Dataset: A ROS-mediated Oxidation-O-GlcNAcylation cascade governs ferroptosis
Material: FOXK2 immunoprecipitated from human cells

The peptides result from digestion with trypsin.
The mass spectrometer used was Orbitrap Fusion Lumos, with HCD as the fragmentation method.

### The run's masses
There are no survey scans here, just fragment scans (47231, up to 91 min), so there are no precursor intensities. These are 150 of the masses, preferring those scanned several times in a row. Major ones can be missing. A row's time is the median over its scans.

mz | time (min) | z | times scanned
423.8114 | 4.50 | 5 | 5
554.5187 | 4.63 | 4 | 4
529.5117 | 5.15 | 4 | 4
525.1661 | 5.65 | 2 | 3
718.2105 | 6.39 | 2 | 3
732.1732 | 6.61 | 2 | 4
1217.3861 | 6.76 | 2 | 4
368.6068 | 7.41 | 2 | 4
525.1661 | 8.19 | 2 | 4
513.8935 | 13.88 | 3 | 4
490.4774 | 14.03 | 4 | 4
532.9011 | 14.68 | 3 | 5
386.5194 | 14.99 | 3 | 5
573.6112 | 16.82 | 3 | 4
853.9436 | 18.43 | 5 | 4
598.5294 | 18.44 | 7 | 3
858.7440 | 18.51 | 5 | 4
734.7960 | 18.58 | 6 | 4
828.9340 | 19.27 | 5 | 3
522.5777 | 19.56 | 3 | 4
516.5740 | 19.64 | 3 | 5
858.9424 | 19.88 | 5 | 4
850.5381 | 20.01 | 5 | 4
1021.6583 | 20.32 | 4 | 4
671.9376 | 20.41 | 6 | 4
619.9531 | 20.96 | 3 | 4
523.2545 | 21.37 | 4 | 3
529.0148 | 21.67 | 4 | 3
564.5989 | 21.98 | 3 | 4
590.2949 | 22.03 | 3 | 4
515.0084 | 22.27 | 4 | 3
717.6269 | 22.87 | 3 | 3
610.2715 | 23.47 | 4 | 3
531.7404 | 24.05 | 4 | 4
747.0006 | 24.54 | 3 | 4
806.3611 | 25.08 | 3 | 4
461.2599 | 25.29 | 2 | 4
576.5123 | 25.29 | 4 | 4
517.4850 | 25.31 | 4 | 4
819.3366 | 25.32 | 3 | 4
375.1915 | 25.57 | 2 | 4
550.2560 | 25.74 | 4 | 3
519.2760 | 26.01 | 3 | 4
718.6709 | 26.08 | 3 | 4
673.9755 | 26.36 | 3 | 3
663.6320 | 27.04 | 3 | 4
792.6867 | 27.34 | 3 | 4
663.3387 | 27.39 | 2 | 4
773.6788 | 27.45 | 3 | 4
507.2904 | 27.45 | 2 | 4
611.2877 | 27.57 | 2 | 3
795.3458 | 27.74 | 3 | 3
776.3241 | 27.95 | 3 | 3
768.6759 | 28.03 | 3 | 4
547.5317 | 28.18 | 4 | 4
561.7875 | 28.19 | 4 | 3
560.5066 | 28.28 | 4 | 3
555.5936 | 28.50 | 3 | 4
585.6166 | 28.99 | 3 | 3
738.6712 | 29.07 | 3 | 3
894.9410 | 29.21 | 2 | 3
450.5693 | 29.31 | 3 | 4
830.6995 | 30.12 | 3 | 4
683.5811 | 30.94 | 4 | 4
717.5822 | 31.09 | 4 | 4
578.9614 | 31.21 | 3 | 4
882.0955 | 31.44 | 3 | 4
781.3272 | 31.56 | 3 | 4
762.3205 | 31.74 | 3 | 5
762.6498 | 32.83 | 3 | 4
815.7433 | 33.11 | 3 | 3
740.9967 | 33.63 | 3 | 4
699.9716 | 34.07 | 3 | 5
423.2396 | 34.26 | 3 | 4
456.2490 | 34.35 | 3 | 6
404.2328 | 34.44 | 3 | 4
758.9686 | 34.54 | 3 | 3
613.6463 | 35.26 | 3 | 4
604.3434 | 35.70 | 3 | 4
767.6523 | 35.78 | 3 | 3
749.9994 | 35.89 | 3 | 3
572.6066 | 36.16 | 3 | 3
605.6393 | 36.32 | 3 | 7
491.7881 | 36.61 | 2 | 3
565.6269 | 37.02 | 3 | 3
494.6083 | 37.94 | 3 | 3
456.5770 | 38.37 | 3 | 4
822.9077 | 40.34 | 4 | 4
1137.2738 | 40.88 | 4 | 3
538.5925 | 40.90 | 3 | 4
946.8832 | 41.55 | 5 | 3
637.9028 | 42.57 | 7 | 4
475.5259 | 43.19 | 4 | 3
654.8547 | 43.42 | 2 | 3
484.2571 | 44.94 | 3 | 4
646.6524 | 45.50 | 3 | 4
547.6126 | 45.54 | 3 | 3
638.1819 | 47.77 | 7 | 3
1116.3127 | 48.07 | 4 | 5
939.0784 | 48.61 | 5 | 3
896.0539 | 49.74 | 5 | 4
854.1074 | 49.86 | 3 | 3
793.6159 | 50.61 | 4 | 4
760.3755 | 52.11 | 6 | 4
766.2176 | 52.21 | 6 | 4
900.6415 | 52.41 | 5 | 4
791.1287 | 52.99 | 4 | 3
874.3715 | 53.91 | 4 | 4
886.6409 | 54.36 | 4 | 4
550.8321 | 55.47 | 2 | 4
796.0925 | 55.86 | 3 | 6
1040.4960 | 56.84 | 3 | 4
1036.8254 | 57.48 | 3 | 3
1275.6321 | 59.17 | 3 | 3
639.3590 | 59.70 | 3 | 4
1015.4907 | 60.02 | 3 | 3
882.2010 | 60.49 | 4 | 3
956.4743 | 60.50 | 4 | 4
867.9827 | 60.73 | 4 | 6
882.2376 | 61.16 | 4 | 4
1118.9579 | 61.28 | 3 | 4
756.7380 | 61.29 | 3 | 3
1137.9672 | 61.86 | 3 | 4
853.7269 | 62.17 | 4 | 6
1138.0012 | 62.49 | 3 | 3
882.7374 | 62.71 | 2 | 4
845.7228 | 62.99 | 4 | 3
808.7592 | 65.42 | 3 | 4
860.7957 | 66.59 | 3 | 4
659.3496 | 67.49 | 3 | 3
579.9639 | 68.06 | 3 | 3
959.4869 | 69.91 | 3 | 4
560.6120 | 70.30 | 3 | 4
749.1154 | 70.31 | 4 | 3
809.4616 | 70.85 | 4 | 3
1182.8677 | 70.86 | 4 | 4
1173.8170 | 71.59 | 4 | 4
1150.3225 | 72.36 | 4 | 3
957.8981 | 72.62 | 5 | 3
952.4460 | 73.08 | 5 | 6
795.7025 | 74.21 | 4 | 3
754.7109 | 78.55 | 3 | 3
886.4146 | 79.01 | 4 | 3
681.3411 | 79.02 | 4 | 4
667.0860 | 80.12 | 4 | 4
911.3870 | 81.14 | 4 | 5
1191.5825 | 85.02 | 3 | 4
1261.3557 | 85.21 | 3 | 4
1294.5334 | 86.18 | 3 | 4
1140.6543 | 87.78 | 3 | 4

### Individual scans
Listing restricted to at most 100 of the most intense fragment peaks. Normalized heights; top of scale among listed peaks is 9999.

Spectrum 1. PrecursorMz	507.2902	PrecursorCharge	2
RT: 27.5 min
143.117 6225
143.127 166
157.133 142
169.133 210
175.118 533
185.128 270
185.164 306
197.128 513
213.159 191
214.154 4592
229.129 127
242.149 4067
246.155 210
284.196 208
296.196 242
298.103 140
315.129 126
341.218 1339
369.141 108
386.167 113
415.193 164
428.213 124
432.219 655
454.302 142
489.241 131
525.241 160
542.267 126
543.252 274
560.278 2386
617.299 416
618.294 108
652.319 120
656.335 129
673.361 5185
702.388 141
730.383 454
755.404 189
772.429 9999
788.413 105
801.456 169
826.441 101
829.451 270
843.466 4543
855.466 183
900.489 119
Sequences that fit:
1. LGALELNQR: 0.80
Source protein: TBC1 domain family member 30 (TBC1D30, Q9Y2I9), if the peptide is right
Peak assignments:
143.117  a2
157.133  internal AL-CO
175.118  y1
185.128  internal AL
214.154  a3
242.149  b3
755.404  y6-NH3
772.429  y6
826.441  y7-NH3
843.466  y7
900.489  y8

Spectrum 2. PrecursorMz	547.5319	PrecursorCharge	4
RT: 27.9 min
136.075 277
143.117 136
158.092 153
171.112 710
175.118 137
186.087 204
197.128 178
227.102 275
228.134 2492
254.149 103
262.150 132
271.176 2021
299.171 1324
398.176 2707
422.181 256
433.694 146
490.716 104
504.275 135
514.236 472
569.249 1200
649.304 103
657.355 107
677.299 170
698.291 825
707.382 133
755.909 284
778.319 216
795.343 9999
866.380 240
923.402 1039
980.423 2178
Sequences that fit:
1. RDQNYPGAIAIHH(cam)PNVAEK: 0.20
2. RDQNYPGAIAIH(cam)HPNVAEK: 0.20
These differ only in where the modification sits.
Source protein: Protease 1 (P15636, Achromobacter lyticus), a common contaminant, if the peptide is right
Peak assignments (first sequence):
136.075  imm Y
504.275  y14+++
514.236  b4
649.304  a5
657.355  y6
677.299  b5
707.382  y13++
755.909  y14++

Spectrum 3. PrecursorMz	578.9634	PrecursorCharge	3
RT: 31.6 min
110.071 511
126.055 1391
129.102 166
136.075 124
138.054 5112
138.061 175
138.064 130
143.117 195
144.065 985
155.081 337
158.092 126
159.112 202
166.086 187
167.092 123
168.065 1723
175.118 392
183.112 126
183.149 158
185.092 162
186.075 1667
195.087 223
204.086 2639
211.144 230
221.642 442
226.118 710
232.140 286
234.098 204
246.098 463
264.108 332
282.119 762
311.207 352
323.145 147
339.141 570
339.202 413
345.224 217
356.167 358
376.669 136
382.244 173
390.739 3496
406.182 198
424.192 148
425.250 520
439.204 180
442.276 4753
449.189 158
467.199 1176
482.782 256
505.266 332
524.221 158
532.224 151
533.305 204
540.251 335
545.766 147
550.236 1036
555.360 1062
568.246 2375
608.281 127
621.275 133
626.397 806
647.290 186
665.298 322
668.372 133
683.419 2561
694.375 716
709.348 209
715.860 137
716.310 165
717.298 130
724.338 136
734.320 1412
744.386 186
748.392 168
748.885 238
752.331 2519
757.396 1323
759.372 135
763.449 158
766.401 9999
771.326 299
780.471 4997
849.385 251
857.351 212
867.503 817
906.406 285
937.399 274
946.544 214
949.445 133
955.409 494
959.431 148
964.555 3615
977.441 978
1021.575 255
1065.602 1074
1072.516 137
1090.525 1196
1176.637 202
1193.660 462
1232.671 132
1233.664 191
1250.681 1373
Sequences that fit:
1. GSHGQTPSPGALPLGR + O-linked sugar of composition HexNAc1 (+203.079 Da) (site open): 0.90
Source protein: Synapsin-1 (SYN1, P17600)
Peak assignments:
110.071  imm H
138.054  ox HexNAc fragment
144.065  ox HexNAc fragment
155.081  internal PG
158.092  y1-NH3
167.092  internal HG-CO
168.065  ox HexNAc-2H2O
175.118  y1
183.149  internal LP-CO
185.092  internal PS
186.075  ox HexNAc-H2O
195.087  internal HG
204.086  ox HexNAc
211.144  internal LP
221.642  y4++
226.118  internal PGA
232.140  y2
264.108  b3-H2O
282.119  b3
323.145  internal HGQ
339.141  b4
339.202  internal PGAL
345.224  y3
376.669  b8++
390.739  y8++
424.192  internal HGQT
425.250  y4-NH3
439.204  a5
442.276  y4
449.189  b5-H2O
467.199  b5
482.782  y10++
533.305  y11++
540.251  a6
545.766  b12++
550.236  b6-H2O
555.360  y5
568.246  b6
626.397  y6
647.290  b7-H2O
665.298  b7
683.419  y7
694.375  y14++
724.338  a8
734.320  b8-H2O
752.331  b8
763.449  y8-NH3
766.401  Y0++
780.471  y8
849.385  b9
867.503  y9
906.406  b10
946.544  y10-H2O
949.445  a11
959.431  b11-H2O
964.555  y10
977.441  b11
1065.602  y11
1072.516  b12-H2O
1090.525  b12
1176.637  y12-NH3
1193.660  y12
1232.671  y13-H2O
1233.664  y13-NH3
1250.681  y13

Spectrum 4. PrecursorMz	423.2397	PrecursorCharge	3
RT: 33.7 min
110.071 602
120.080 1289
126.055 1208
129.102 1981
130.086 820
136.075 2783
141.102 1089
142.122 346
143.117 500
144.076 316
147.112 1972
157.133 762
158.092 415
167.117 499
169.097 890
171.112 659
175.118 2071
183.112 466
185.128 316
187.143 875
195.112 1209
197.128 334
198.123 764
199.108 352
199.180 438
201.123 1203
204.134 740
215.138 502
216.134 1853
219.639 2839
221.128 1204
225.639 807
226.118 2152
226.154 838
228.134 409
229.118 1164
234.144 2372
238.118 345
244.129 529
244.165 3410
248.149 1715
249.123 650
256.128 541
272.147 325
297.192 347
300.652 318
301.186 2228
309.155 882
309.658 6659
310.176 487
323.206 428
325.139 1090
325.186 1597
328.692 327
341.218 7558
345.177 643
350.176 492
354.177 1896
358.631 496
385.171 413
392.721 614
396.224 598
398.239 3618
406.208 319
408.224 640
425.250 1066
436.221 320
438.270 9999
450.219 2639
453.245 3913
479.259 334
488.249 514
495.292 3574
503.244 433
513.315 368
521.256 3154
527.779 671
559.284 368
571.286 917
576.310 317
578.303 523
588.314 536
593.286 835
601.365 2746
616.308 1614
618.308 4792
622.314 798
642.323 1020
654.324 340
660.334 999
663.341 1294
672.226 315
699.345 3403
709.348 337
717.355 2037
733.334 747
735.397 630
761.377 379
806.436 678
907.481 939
Sequences that fit:
1. (cam)-APQVYTIPPPK: 0.75
Peak assignments:
129.102  y1-H2O
130.086  y1-NH3
136.075  imm Y
147.112  y1
171.112  y3++
198.123  a2
219.639  y4++
226.118  b2
226.154  y2-H2O
244.165  y2
323.206  y3-H2O
325.186  internal PQV
341.218  y3
354.177  b3
425.250  a4
436.221  b4-NH3
438.270  y4
453.245  b4
488.249  internal PQVY
588.314  a5
616.308  b5
699.345  b6-H2O
717.355  b6

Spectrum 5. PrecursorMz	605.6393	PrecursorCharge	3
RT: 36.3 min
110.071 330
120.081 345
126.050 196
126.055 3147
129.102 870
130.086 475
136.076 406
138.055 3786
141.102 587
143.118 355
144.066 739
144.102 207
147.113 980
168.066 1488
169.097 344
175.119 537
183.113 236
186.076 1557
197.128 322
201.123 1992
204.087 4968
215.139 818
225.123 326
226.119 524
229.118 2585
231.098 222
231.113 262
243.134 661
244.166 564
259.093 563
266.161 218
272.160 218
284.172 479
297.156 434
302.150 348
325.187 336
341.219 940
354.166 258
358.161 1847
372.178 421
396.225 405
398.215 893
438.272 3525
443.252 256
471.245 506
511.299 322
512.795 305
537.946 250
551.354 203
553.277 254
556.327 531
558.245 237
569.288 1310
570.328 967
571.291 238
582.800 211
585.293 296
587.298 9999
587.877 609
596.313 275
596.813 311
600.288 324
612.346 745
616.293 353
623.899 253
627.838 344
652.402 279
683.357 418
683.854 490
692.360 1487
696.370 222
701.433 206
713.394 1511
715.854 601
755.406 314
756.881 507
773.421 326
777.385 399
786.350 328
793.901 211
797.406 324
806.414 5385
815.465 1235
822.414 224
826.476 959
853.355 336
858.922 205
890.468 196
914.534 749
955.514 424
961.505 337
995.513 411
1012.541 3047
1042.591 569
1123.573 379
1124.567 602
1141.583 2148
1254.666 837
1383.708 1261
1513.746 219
Sequences that fit:
1. VEELEGEITTLNHK with O-linked sugar of composition HexNAc1 (+203.079 Da) (unlocalised): 0.90
Source protein: Bone marrow stromal antigen 2 (BST2, Q10589)
Peak assignments:
110.071  imm H
129.102  y1-H2O
130.086  y1-NH3
138.055  ox HexNAc fragment
144.066  ox HexNAc fragment
147.113  y1
168.066  ox HexNAc-2H2O
186.076  ox HexNAc-H2O
197.128  internal IT-H2O
201.123  a2
204.087  ox HexNAc
215.139  internal IT
225.123  internal EL-H2O
229.118  b2
231.098  internal EE-CO
243.134  internal EL
259.093  internal EE
266.161  y2-H2O
284.172  y2
354.166  internal EEL-H2O
358.161  b3
372.178  internal EEL
398.215  y3
443.252  a4
471.245  b4
511.299  y4
537.946  Y0+++
571.291  y10++
600.288  b5
612.346  y5
627.838  y11++
683.357  y12-H2O++
683.854  y12-H2O++ isotope
692.360  y12++
696.370  y6-NH3
713.394  y6
756.881  y13++
786.350  b7
806.414  Y0++
826.476  y7
955.514  y8
995.513  y9-NH3
1012.541  y9
1123.573  y10-H2O
1124.567  y10-NH3
1141.583  y10
1254.666  y11
1383.708  y12

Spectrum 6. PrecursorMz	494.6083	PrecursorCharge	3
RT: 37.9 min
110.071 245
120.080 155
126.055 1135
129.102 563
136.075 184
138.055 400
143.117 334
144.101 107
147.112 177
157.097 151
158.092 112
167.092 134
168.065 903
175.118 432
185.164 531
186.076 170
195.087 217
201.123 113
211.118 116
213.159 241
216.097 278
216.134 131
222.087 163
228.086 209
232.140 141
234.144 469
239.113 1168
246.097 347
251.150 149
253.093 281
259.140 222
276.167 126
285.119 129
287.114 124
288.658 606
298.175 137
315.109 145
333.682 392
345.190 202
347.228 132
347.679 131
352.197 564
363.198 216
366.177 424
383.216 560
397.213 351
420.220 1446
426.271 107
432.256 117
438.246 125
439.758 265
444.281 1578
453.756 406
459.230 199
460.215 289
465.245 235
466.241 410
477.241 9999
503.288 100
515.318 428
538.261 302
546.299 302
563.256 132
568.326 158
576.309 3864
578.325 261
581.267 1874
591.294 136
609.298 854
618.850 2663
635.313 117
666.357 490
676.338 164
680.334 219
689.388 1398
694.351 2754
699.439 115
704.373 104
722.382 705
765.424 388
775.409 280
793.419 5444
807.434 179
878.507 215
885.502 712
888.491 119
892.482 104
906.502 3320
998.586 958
Sequences that fit:
1. SQIHDIVLVGGSTR: 0.99
Source protein: Heat shock cognate 71 kDa protein (HSPA8, P11142)
Peak assignments:
110.071  imm H
129.102  internal VG-CO
157.097  internal VG
158.092  y1-NH3
175.118  y1
185.164  internal IV-CO
213.159  internal IV
216.097  b2
251.150  internal IH
253.093  internal HD
259.140  y2-NH3
276.167  y2
288.658  y6++
345.190  y3-H2O
347.679  b6++
363.198  y3
366.177  internal IHD
397.213  b7++
420.220  y4
438.246  a4
453.756  b8++
459.230  y5-H2O
460.215  y5-NH3
465.245  internal HDIV
466.241  b4
477.241  y5
503.288  b9++
563.256  b5-H2O
576.309  y6
581.267  b5
666.357  a6
676.338  b6-H2O
689.388  y7
694.351  b6
765.424  a7
775.409  b7-H2O
793.419  b7
878.507  a8
888.491  b8-H2O
906.502  b8

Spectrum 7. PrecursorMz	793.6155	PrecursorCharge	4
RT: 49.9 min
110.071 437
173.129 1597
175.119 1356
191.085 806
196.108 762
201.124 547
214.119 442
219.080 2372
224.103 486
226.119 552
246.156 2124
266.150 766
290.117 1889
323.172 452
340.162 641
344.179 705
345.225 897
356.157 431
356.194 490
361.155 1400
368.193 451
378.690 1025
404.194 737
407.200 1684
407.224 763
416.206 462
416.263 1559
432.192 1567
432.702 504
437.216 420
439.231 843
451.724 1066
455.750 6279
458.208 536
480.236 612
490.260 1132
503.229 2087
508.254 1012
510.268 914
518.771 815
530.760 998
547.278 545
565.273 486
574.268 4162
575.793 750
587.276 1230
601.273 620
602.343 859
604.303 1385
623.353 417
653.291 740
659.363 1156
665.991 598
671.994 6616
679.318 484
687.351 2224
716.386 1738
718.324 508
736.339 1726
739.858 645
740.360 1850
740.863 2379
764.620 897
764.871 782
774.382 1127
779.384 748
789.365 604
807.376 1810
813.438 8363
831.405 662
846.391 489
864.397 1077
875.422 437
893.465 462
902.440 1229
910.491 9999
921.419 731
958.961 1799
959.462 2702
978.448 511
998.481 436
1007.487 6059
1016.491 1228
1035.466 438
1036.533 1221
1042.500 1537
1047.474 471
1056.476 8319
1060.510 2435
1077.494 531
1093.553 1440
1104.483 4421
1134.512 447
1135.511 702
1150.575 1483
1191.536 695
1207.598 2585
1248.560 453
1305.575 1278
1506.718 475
Sequences that fit:
1. M(ox)AAAAAALSGAGTPPAGGGAGGGGAGGGGS(ph)PPGGWAVAR: 0.99
Source protein: Forkhead box protein K2 (FOXK2, Q01167)
Peak assignments:
173.129  internal LS-CO
175.119  y1
191.085  a2
201.124  internal LS
214.119  internal AAA
219.080  b2
226.119  b3-CH4SO
246.156  y2
266.150  internal PPA
290.117  b3
323.172  internal PPAG
340.162  internal PAGGG
345.225  y3
361.155  b4
368.193  b5-CH4SO
404.194  a5
407.224  y8++
416.263  y4
432.192  b5
437.216  internal PPAGGG
439.231  b6-CH4SO
455.750  y9++
490.260  y10-H3PO4++
503.229  b6
510.268  b7-CH4SO
518.771  y11-H3PO4++
547.278  y12-H3PO4++
574.268  b7
575.793  y13-H3PO4++
602.343  y5
604.303  y14-H3PO4++
623.353  b8-CH4SO
653.291  y14++
659.363  y6
687.351  b8
716.386  y7
774.382  b9
789.365  precursor-NH3++++
813.438  y8
831.405  b10
893.465  y9-NH3
902.440  b11
910.491  y9
958.961  y25-H3PO4++
959.462  b12
1007.487  y26-H3PO4++
1036.533  y11-H3PO4
1042.500  b13-H2O
1047.474  y26-H2O++
1056.476  y26++
1060.510  b13
1077.494  y10
1093.553  y12-H3PO4
1134.512  y11
1135.511  y28++
1150.575  y13-H3PO4
1191.536  y12
1207.598  y14-H3PO4
1248.560  y13
1305.575  y14
1506.718  y19-H3PO4

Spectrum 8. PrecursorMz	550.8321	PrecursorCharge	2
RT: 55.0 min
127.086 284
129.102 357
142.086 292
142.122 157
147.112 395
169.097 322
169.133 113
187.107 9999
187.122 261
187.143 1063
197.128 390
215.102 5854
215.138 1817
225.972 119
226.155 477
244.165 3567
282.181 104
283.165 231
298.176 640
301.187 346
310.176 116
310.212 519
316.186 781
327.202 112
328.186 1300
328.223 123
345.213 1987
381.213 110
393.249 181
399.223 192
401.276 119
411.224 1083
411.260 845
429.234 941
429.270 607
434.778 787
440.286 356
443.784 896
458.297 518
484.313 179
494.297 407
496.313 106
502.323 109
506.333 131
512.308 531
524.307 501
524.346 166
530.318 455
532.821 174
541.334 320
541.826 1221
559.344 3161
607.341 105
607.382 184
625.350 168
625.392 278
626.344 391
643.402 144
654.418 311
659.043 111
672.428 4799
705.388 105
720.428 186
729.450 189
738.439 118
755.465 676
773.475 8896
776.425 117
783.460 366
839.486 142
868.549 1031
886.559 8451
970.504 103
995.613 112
Sequences that fit:
1. DVLTITLTPK: 0.99
Peak assignments:
129.102  y1-H2O
147.112  y1
187.107  a2
187.143  internal LT-CO
197.128  internal LT-H2O
215.102  b2
215.138  internal LT
226.155  y2-H2O
244.165  y2
298.176  internal TIT-H2O
310.176  b3-H2O
310.212  internal LTI-H2O
316.186  internal TIT
327.202  y3-H2O
328.186  b3
328.223  internal LTI
345.213  y3
411.224  b4-H2O
429.234  b4
429.270  internal LTIT
434.778  y8-H2O++
440.286  y4-H2O
443.784  y8++
458.297  y4
484.313  y9-H2O++
524.307  b5-H2O
541.334  y5-H2O
541.826  precursor-H2O++
559.344  y5
625.350  b6-H2O
654.418  y6-H2O
672.428  y6
738.439  b7-H2O
755.465  y7-H2O
773.475  y7
839.486  b8-H2O
868.549  y8-H2O
886.559  y8

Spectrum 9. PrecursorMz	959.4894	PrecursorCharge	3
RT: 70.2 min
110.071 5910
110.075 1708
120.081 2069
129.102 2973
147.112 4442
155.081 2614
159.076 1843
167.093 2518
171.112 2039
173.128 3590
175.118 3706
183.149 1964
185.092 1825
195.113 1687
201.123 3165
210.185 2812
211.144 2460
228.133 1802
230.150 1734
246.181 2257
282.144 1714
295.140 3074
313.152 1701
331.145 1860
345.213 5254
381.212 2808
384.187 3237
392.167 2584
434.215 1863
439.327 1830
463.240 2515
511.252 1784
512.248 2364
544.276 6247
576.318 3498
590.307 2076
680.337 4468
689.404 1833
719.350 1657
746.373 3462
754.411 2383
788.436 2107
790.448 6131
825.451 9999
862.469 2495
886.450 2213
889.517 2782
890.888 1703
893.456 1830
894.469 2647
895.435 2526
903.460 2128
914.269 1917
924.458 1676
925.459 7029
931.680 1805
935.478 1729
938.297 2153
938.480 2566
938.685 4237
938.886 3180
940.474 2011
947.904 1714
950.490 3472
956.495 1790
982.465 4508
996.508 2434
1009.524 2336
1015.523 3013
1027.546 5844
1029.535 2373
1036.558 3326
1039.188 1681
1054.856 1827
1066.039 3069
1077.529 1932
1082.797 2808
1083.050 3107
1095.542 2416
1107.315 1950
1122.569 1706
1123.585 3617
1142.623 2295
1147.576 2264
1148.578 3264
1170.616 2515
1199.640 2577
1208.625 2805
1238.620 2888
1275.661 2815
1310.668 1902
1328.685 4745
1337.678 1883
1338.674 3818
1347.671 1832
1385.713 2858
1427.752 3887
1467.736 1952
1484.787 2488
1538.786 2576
Sequences that fit:
1. TTPPSVYPLAPGSAAQTNSM(ox)VTLGC(cam)LVK: 0.99
Peak assignments:
129.102  y1-H2O
147.112  y1
185.092  b2-H2O
246.181  y2
282.144  b3-H2O
313.152  internal APGS
331.145  internal LGC(cam)
381.212  internal PPSV
384.187  internal PGSAA
512.248  internal PGSAAQ
544.276  internal PPSVY
576.318  y5
689.404  y6
746.373  b7
790.448  y7
889.517  y8
893.456  y18-CH4SO++
925.459  y18++
1009.524  b10-H2O
1027.546  b10
1036.558  y9
1066.039  y21++
1123.585  y10
1147.576  y22++
1328.685  y26-H2O++
1337.678  y26++
1338.674  y12
1538.786  b16

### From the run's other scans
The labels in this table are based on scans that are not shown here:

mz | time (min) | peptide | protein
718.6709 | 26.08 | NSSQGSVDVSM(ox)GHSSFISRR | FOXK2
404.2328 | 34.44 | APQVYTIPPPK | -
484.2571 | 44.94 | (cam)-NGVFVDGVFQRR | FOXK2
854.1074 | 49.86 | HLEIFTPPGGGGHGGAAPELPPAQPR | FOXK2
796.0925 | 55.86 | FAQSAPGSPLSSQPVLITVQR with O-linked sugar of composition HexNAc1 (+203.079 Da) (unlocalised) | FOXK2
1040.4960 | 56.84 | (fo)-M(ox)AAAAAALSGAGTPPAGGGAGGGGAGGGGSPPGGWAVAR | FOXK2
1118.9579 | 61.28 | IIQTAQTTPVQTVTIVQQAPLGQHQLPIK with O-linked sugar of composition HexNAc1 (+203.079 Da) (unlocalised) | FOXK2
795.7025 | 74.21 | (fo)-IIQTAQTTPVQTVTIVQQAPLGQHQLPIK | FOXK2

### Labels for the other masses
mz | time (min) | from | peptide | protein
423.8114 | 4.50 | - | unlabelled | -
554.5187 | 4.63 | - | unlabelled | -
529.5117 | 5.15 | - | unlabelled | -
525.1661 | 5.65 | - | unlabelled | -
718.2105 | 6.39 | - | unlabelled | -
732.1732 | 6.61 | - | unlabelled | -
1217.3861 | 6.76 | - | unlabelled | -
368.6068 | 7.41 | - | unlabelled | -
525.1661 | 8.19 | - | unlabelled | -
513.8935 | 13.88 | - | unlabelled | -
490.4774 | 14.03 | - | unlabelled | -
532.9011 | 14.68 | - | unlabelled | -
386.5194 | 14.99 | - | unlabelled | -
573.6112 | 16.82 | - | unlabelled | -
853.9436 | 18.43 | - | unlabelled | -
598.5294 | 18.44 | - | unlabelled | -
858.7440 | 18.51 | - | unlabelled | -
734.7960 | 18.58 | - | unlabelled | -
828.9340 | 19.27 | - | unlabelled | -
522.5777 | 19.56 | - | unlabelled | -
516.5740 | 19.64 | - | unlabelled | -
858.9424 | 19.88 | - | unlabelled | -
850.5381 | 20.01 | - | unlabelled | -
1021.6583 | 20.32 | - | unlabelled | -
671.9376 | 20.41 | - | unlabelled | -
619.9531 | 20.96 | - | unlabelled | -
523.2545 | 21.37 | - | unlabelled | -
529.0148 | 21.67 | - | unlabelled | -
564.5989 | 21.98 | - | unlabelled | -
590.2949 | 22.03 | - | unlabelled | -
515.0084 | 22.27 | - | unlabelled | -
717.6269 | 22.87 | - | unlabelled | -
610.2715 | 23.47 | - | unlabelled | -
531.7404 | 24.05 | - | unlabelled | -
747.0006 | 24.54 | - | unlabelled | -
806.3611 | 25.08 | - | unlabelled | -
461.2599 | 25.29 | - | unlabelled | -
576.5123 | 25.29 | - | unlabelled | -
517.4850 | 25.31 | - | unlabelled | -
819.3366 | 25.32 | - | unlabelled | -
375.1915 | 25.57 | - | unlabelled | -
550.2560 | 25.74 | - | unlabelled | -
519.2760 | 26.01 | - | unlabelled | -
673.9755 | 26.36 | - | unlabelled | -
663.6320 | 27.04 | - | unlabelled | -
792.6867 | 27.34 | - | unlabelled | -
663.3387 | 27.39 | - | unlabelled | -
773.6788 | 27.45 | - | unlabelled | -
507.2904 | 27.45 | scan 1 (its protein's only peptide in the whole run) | LGALELNQR (uncertain) | TBC1D30, if the peptide is right (rests on one peptide)
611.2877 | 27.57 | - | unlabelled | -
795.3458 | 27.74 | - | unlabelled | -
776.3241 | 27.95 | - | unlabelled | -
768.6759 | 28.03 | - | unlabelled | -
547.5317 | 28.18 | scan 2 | RDQNYPGAIAIHH(cam)PNVAEK (only a guess) | Protease 1 (P15636) of Achromobacter lyticus, a contaminant, if the peptide is right
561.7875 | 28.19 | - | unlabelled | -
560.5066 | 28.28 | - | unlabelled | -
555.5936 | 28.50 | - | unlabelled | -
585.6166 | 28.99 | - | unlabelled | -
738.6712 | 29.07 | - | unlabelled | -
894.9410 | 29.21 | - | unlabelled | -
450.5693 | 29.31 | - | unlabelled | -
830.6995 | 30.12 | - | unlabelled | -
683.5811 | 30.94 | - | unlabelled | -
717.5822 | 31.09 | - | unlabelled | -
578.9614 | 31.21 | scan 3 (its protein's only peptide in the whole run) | GSHGQTPSPGALPLGR and O-linked sugar of composition HexNAc1 (+203.079 Da), position not fixed by the fragments | SYN1 (rests on one peptide)
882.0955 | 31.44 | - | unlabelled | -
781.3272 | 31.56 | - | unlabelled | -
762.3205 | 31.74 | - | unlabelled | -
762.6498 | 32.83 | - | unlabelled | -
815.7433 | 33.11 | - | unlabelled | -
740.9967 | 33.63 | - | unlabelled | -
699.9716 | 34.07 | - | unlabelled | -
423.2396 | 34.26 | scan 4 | (cam)-APQVYTIPPPK (uncertain) | -
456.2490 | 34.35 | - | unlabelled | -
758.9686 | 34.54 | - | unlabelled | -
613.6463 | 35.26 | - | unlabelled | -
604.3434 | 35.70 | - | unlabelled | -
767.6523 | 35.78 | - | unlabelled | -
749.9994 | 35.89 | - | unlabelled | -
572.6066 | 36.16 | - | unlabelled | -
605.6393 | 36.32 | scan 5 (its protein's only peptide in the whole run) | VEELEGEITTLNHK, carrying O-linked sugar of composition HexNAc1 (+203.079 Da) at an undetermined site | BST2 (rests on one peptide)
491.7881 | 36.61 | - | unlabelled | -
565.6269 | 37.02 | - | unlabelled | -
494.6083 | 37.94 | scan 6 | SQIHDIVLVGGSTR | HSPA8
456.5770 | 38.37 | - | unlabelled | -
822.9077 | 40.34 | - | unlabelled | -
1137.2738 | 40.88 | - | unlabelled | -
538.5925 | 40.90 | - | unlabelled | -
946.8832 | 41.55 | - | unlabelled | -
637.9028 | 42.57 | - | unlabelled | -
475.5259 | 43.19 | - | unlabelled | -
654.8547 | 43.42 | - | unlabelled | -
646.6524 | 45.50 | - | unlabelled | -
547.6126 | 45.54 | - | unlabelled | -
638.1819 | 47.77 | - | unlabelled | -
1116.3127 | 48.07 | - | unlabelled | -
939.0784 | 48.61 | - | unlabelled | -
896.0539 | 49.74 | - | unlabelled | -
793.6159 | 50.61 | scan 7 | M(ox)AAAAAALSGAGTPPAGGGAGGGGAGGGGS(ph)PPGGWAVAR | FOXK2
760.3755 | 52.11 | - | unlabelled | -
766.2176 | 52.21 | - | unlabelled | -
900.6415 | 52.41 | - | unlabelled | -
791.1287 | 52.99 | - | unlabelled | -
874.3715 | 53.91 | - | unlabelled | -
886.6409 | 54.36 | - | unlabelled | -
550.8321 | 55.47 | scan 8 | DVLTITLTPK | -
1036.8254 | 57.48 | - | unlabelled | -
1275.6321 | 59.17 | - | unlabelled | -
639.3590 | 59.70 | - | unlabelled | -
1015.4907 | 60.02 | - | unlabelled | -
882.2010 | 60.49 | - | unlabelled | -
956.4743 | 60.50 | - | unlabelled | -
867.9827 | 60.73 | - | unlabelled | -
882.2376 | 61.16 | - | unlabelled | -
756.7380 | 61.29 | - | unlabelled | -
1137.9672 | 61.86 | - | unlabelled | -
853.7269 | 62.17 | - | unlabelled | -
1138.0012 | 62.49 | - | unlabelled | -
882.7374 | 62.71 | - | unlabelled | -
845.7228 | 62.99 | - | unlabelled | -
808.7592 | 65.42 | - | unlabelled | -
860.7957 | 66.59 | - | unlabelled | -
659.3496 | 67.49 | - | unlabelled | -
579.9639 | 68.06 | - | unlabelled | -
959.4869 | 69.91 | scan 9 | TTPPSVYPLAPGSAAQTNSM(ox)VTLGC(cam)LVK | -
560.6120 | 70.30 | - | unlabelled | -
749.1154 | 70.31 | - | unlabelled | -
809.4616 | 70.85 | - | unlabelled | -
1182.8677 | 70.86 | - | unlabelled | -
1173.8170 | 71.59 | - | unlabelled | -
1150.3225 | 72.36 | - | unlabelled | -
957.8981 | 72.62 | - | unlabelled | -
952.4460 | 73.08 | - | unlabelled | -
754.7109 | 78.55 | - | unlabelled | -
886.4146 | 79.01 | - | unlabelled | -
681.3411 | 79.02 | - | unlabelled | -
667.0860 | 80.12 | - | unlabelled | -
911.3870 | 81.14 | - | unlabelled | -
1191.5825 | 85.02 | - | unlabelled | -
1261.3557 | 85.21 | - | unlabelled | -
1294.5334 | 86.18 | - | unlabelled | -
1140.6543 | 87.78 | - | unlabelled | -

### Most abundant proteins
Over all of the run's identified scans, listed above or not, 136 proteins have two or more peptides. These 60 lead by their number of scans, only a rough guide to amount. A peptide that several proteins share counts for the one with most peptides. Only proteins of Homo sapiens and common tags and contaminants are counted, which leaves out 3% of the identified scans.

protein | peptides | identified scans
Forkhead box protein K2 (FOXK2, Q01167) | 124 | 1480
Albumin (ALB, P02769, Bos taurus), a common contaminant | 32 | 69
X-ray repair cross-complementing protein 5 (XRCC5, P13010) | 31 | 69
Protease 1 (P15636, Achromobacter lyticus), a common contaminant | 11 | 62
Nucleolar RNA helicase 2 (DDX21, Q9NR30) | 25 | 37
Nucleolin (NCL, P19338) | 14 | 30
Poly [ADP-ribose] polymerase 1 (PARP1, P09874) | 19 | 28
Heterogeneous nuclear ribonucleoprotein U (HNRNPU, Q00839) | 15 | 28
ATP-dependent RNA helicase DHX15 (DHX15, O43143) | 19 | 27
Cell division cycle 5-like protein (CDC5L, Q99459) | 15 | 27
Thyroid hormone receptor-associated protein 3 (THRAP3, Q9Y2W1) | 14 | 25
Eukaryotic translation initiation factor 4B (EIF4B, P23588) | 9 | 24
Endoplasmic reticulum chaperone BiP (HSPA5, P11021) | 17 | 23
Probable ATP-dependent RNA helicase DDX23 (DDX23, Q9BUQ8) | 15 | 20
Ubiquitin carboxyl-terminal hydrolase BAP1 (BAP1, Q92560) | 13 | 19
Bcl-2-associated transcription factor 1 (BCLAF1, Q9NYF8) | 13 | 19
Interleukin enhancer-binding factor 3 (ILF3, Q12906) | 12 | 18
Heat shock protein HSP 90-beta (HSP90AB1, P08238) | 14 | 17
Heterogeneous nuclear ribonucleoprotein R (HNRNPR, O43390) | 12 | 16
RNA-binding protein 10 (RBM10, P98175) | 10 | 16
Far upstream element-binding protein 2 (KHSRP, Q92945) | 11 | 14
Keratin, type II cytoskeletal 1 (KRT1, P04264), a common contaminant | 11 | 14
SCY1-like protein 2 (SCYL2, Q6P3W7) | 8 | 14
Actin, cytoplasmic 2 (ACTG1, P63261) (or a close relative) | 3 | 13
FACT complex subunit SSRP1 (SSRP1, Q08945) | 12 | 12
DNA replication licensing factor MCM3 (MCM3, P25205) | 10 | 12
Paired amphipathic helix protein Sin3a (SIN3A, Q96ST3) | 10 | 12
Splicing factor, proline- and glutamine-rich (SFPQ, P23246) | 6 | 12
Probable ATP-dependent RNA helicase DDX17 (DDX17, Q92841) | 9 | 11
AP-2 complex subunit beta (AP2B1, P63010) | 10 | 10
Heat shock cognate 71 kDa protein (HSPA8, P11142) | 9 | 10
Elongation factor 2 (EEF2, P13639) | 7 | 10
U4/U6 small nuclear ribonucleoprotein Prp3 (PRPF3, O43395) | 8 | 9
Ribosomal RNA processing protein 1 homolog B (RRP1B, Q14684) | 7 | 9
Nuclear cap-binding protein subunit 1 (NCBP1, Q09161) | 7 | 9
NF-kappa-B-repressing factor (NKRF, O15226) | 8 | 8
DNA ligase 3 (LIG3, P49916) | 8 | 8
LIM domain and actin-binding protein 1 (LIMA1, Q9UHB6) | 7 | 8
DNA topoisomerase 1 (TOP1, P11387) | 7 | 8
Serine/threonine-protein kinase RIO1 (RIOK1, Q9BRS2) | 6 | 8
Splicing factor 3B subunit 1 (SF3B1, O75533) | 6 | 7
Keratin, type I cytoskeletal 9 (KRT9, P35527), a common contaminant | 6 | 6
Filamin-A (FLNA, P21333) | 6 | 6
Double-strand break repair protein MRE11 (MRE11, P49959) | 6 | 6
ATP-dependent RNA helicase DDX1 (DDX1, Q92499) | 5 | 6
Keratin, type I cytoskeletal 10 (KRT10, P13645), a common contaminant | 5 | 6
Histone H1.4 (H1-4, P10412) | 4 | 6
Apoptotic chromatin condensation inducer in the nucleus (ACIN1, Q9UKV3) | 4 | 6
Immunoglobulin kappa variable 2D-26 (IGKV2D-26, A0A0A0MRZ7) (or a close relative) | 3 | 6
Heat shock protein HSP 90-alpha (HSP90AA1, P07900) | 5 | 5
Pre-mRNA-processing factor 6 (PRPF6, O94906) | 5 | 5
PC4 and SFRS1-interacting protein (PSIP1, O75475) | 5 | 5
Pre-mRNA-splicing factor SYF1 (XAB2, Q9HCS7) | 5 | 5
Tyrosine-protein kinase JAK1 (JAK1, P23458) | 5 | 5
DNA-binding protein SATB2 (SATB2, Q9UPW6) | 5 | 5
Splicing factor 3A subunit 1 (SF3A1, Q15459) | 5 | 5
Heat shock 70 kDa protein 1A (HSPA1A, P0DMV8) | 5 | 5
E3 ubiquitin-protein ligase UHRF1 (UHRF1, Q96T88) | 5 | 5
DNA replication licensing factor MCM5 (MCM5, P33992) | 5 | 5
DNA replication licensing factor MCM7 (MCM7, P33993) | 5 | 5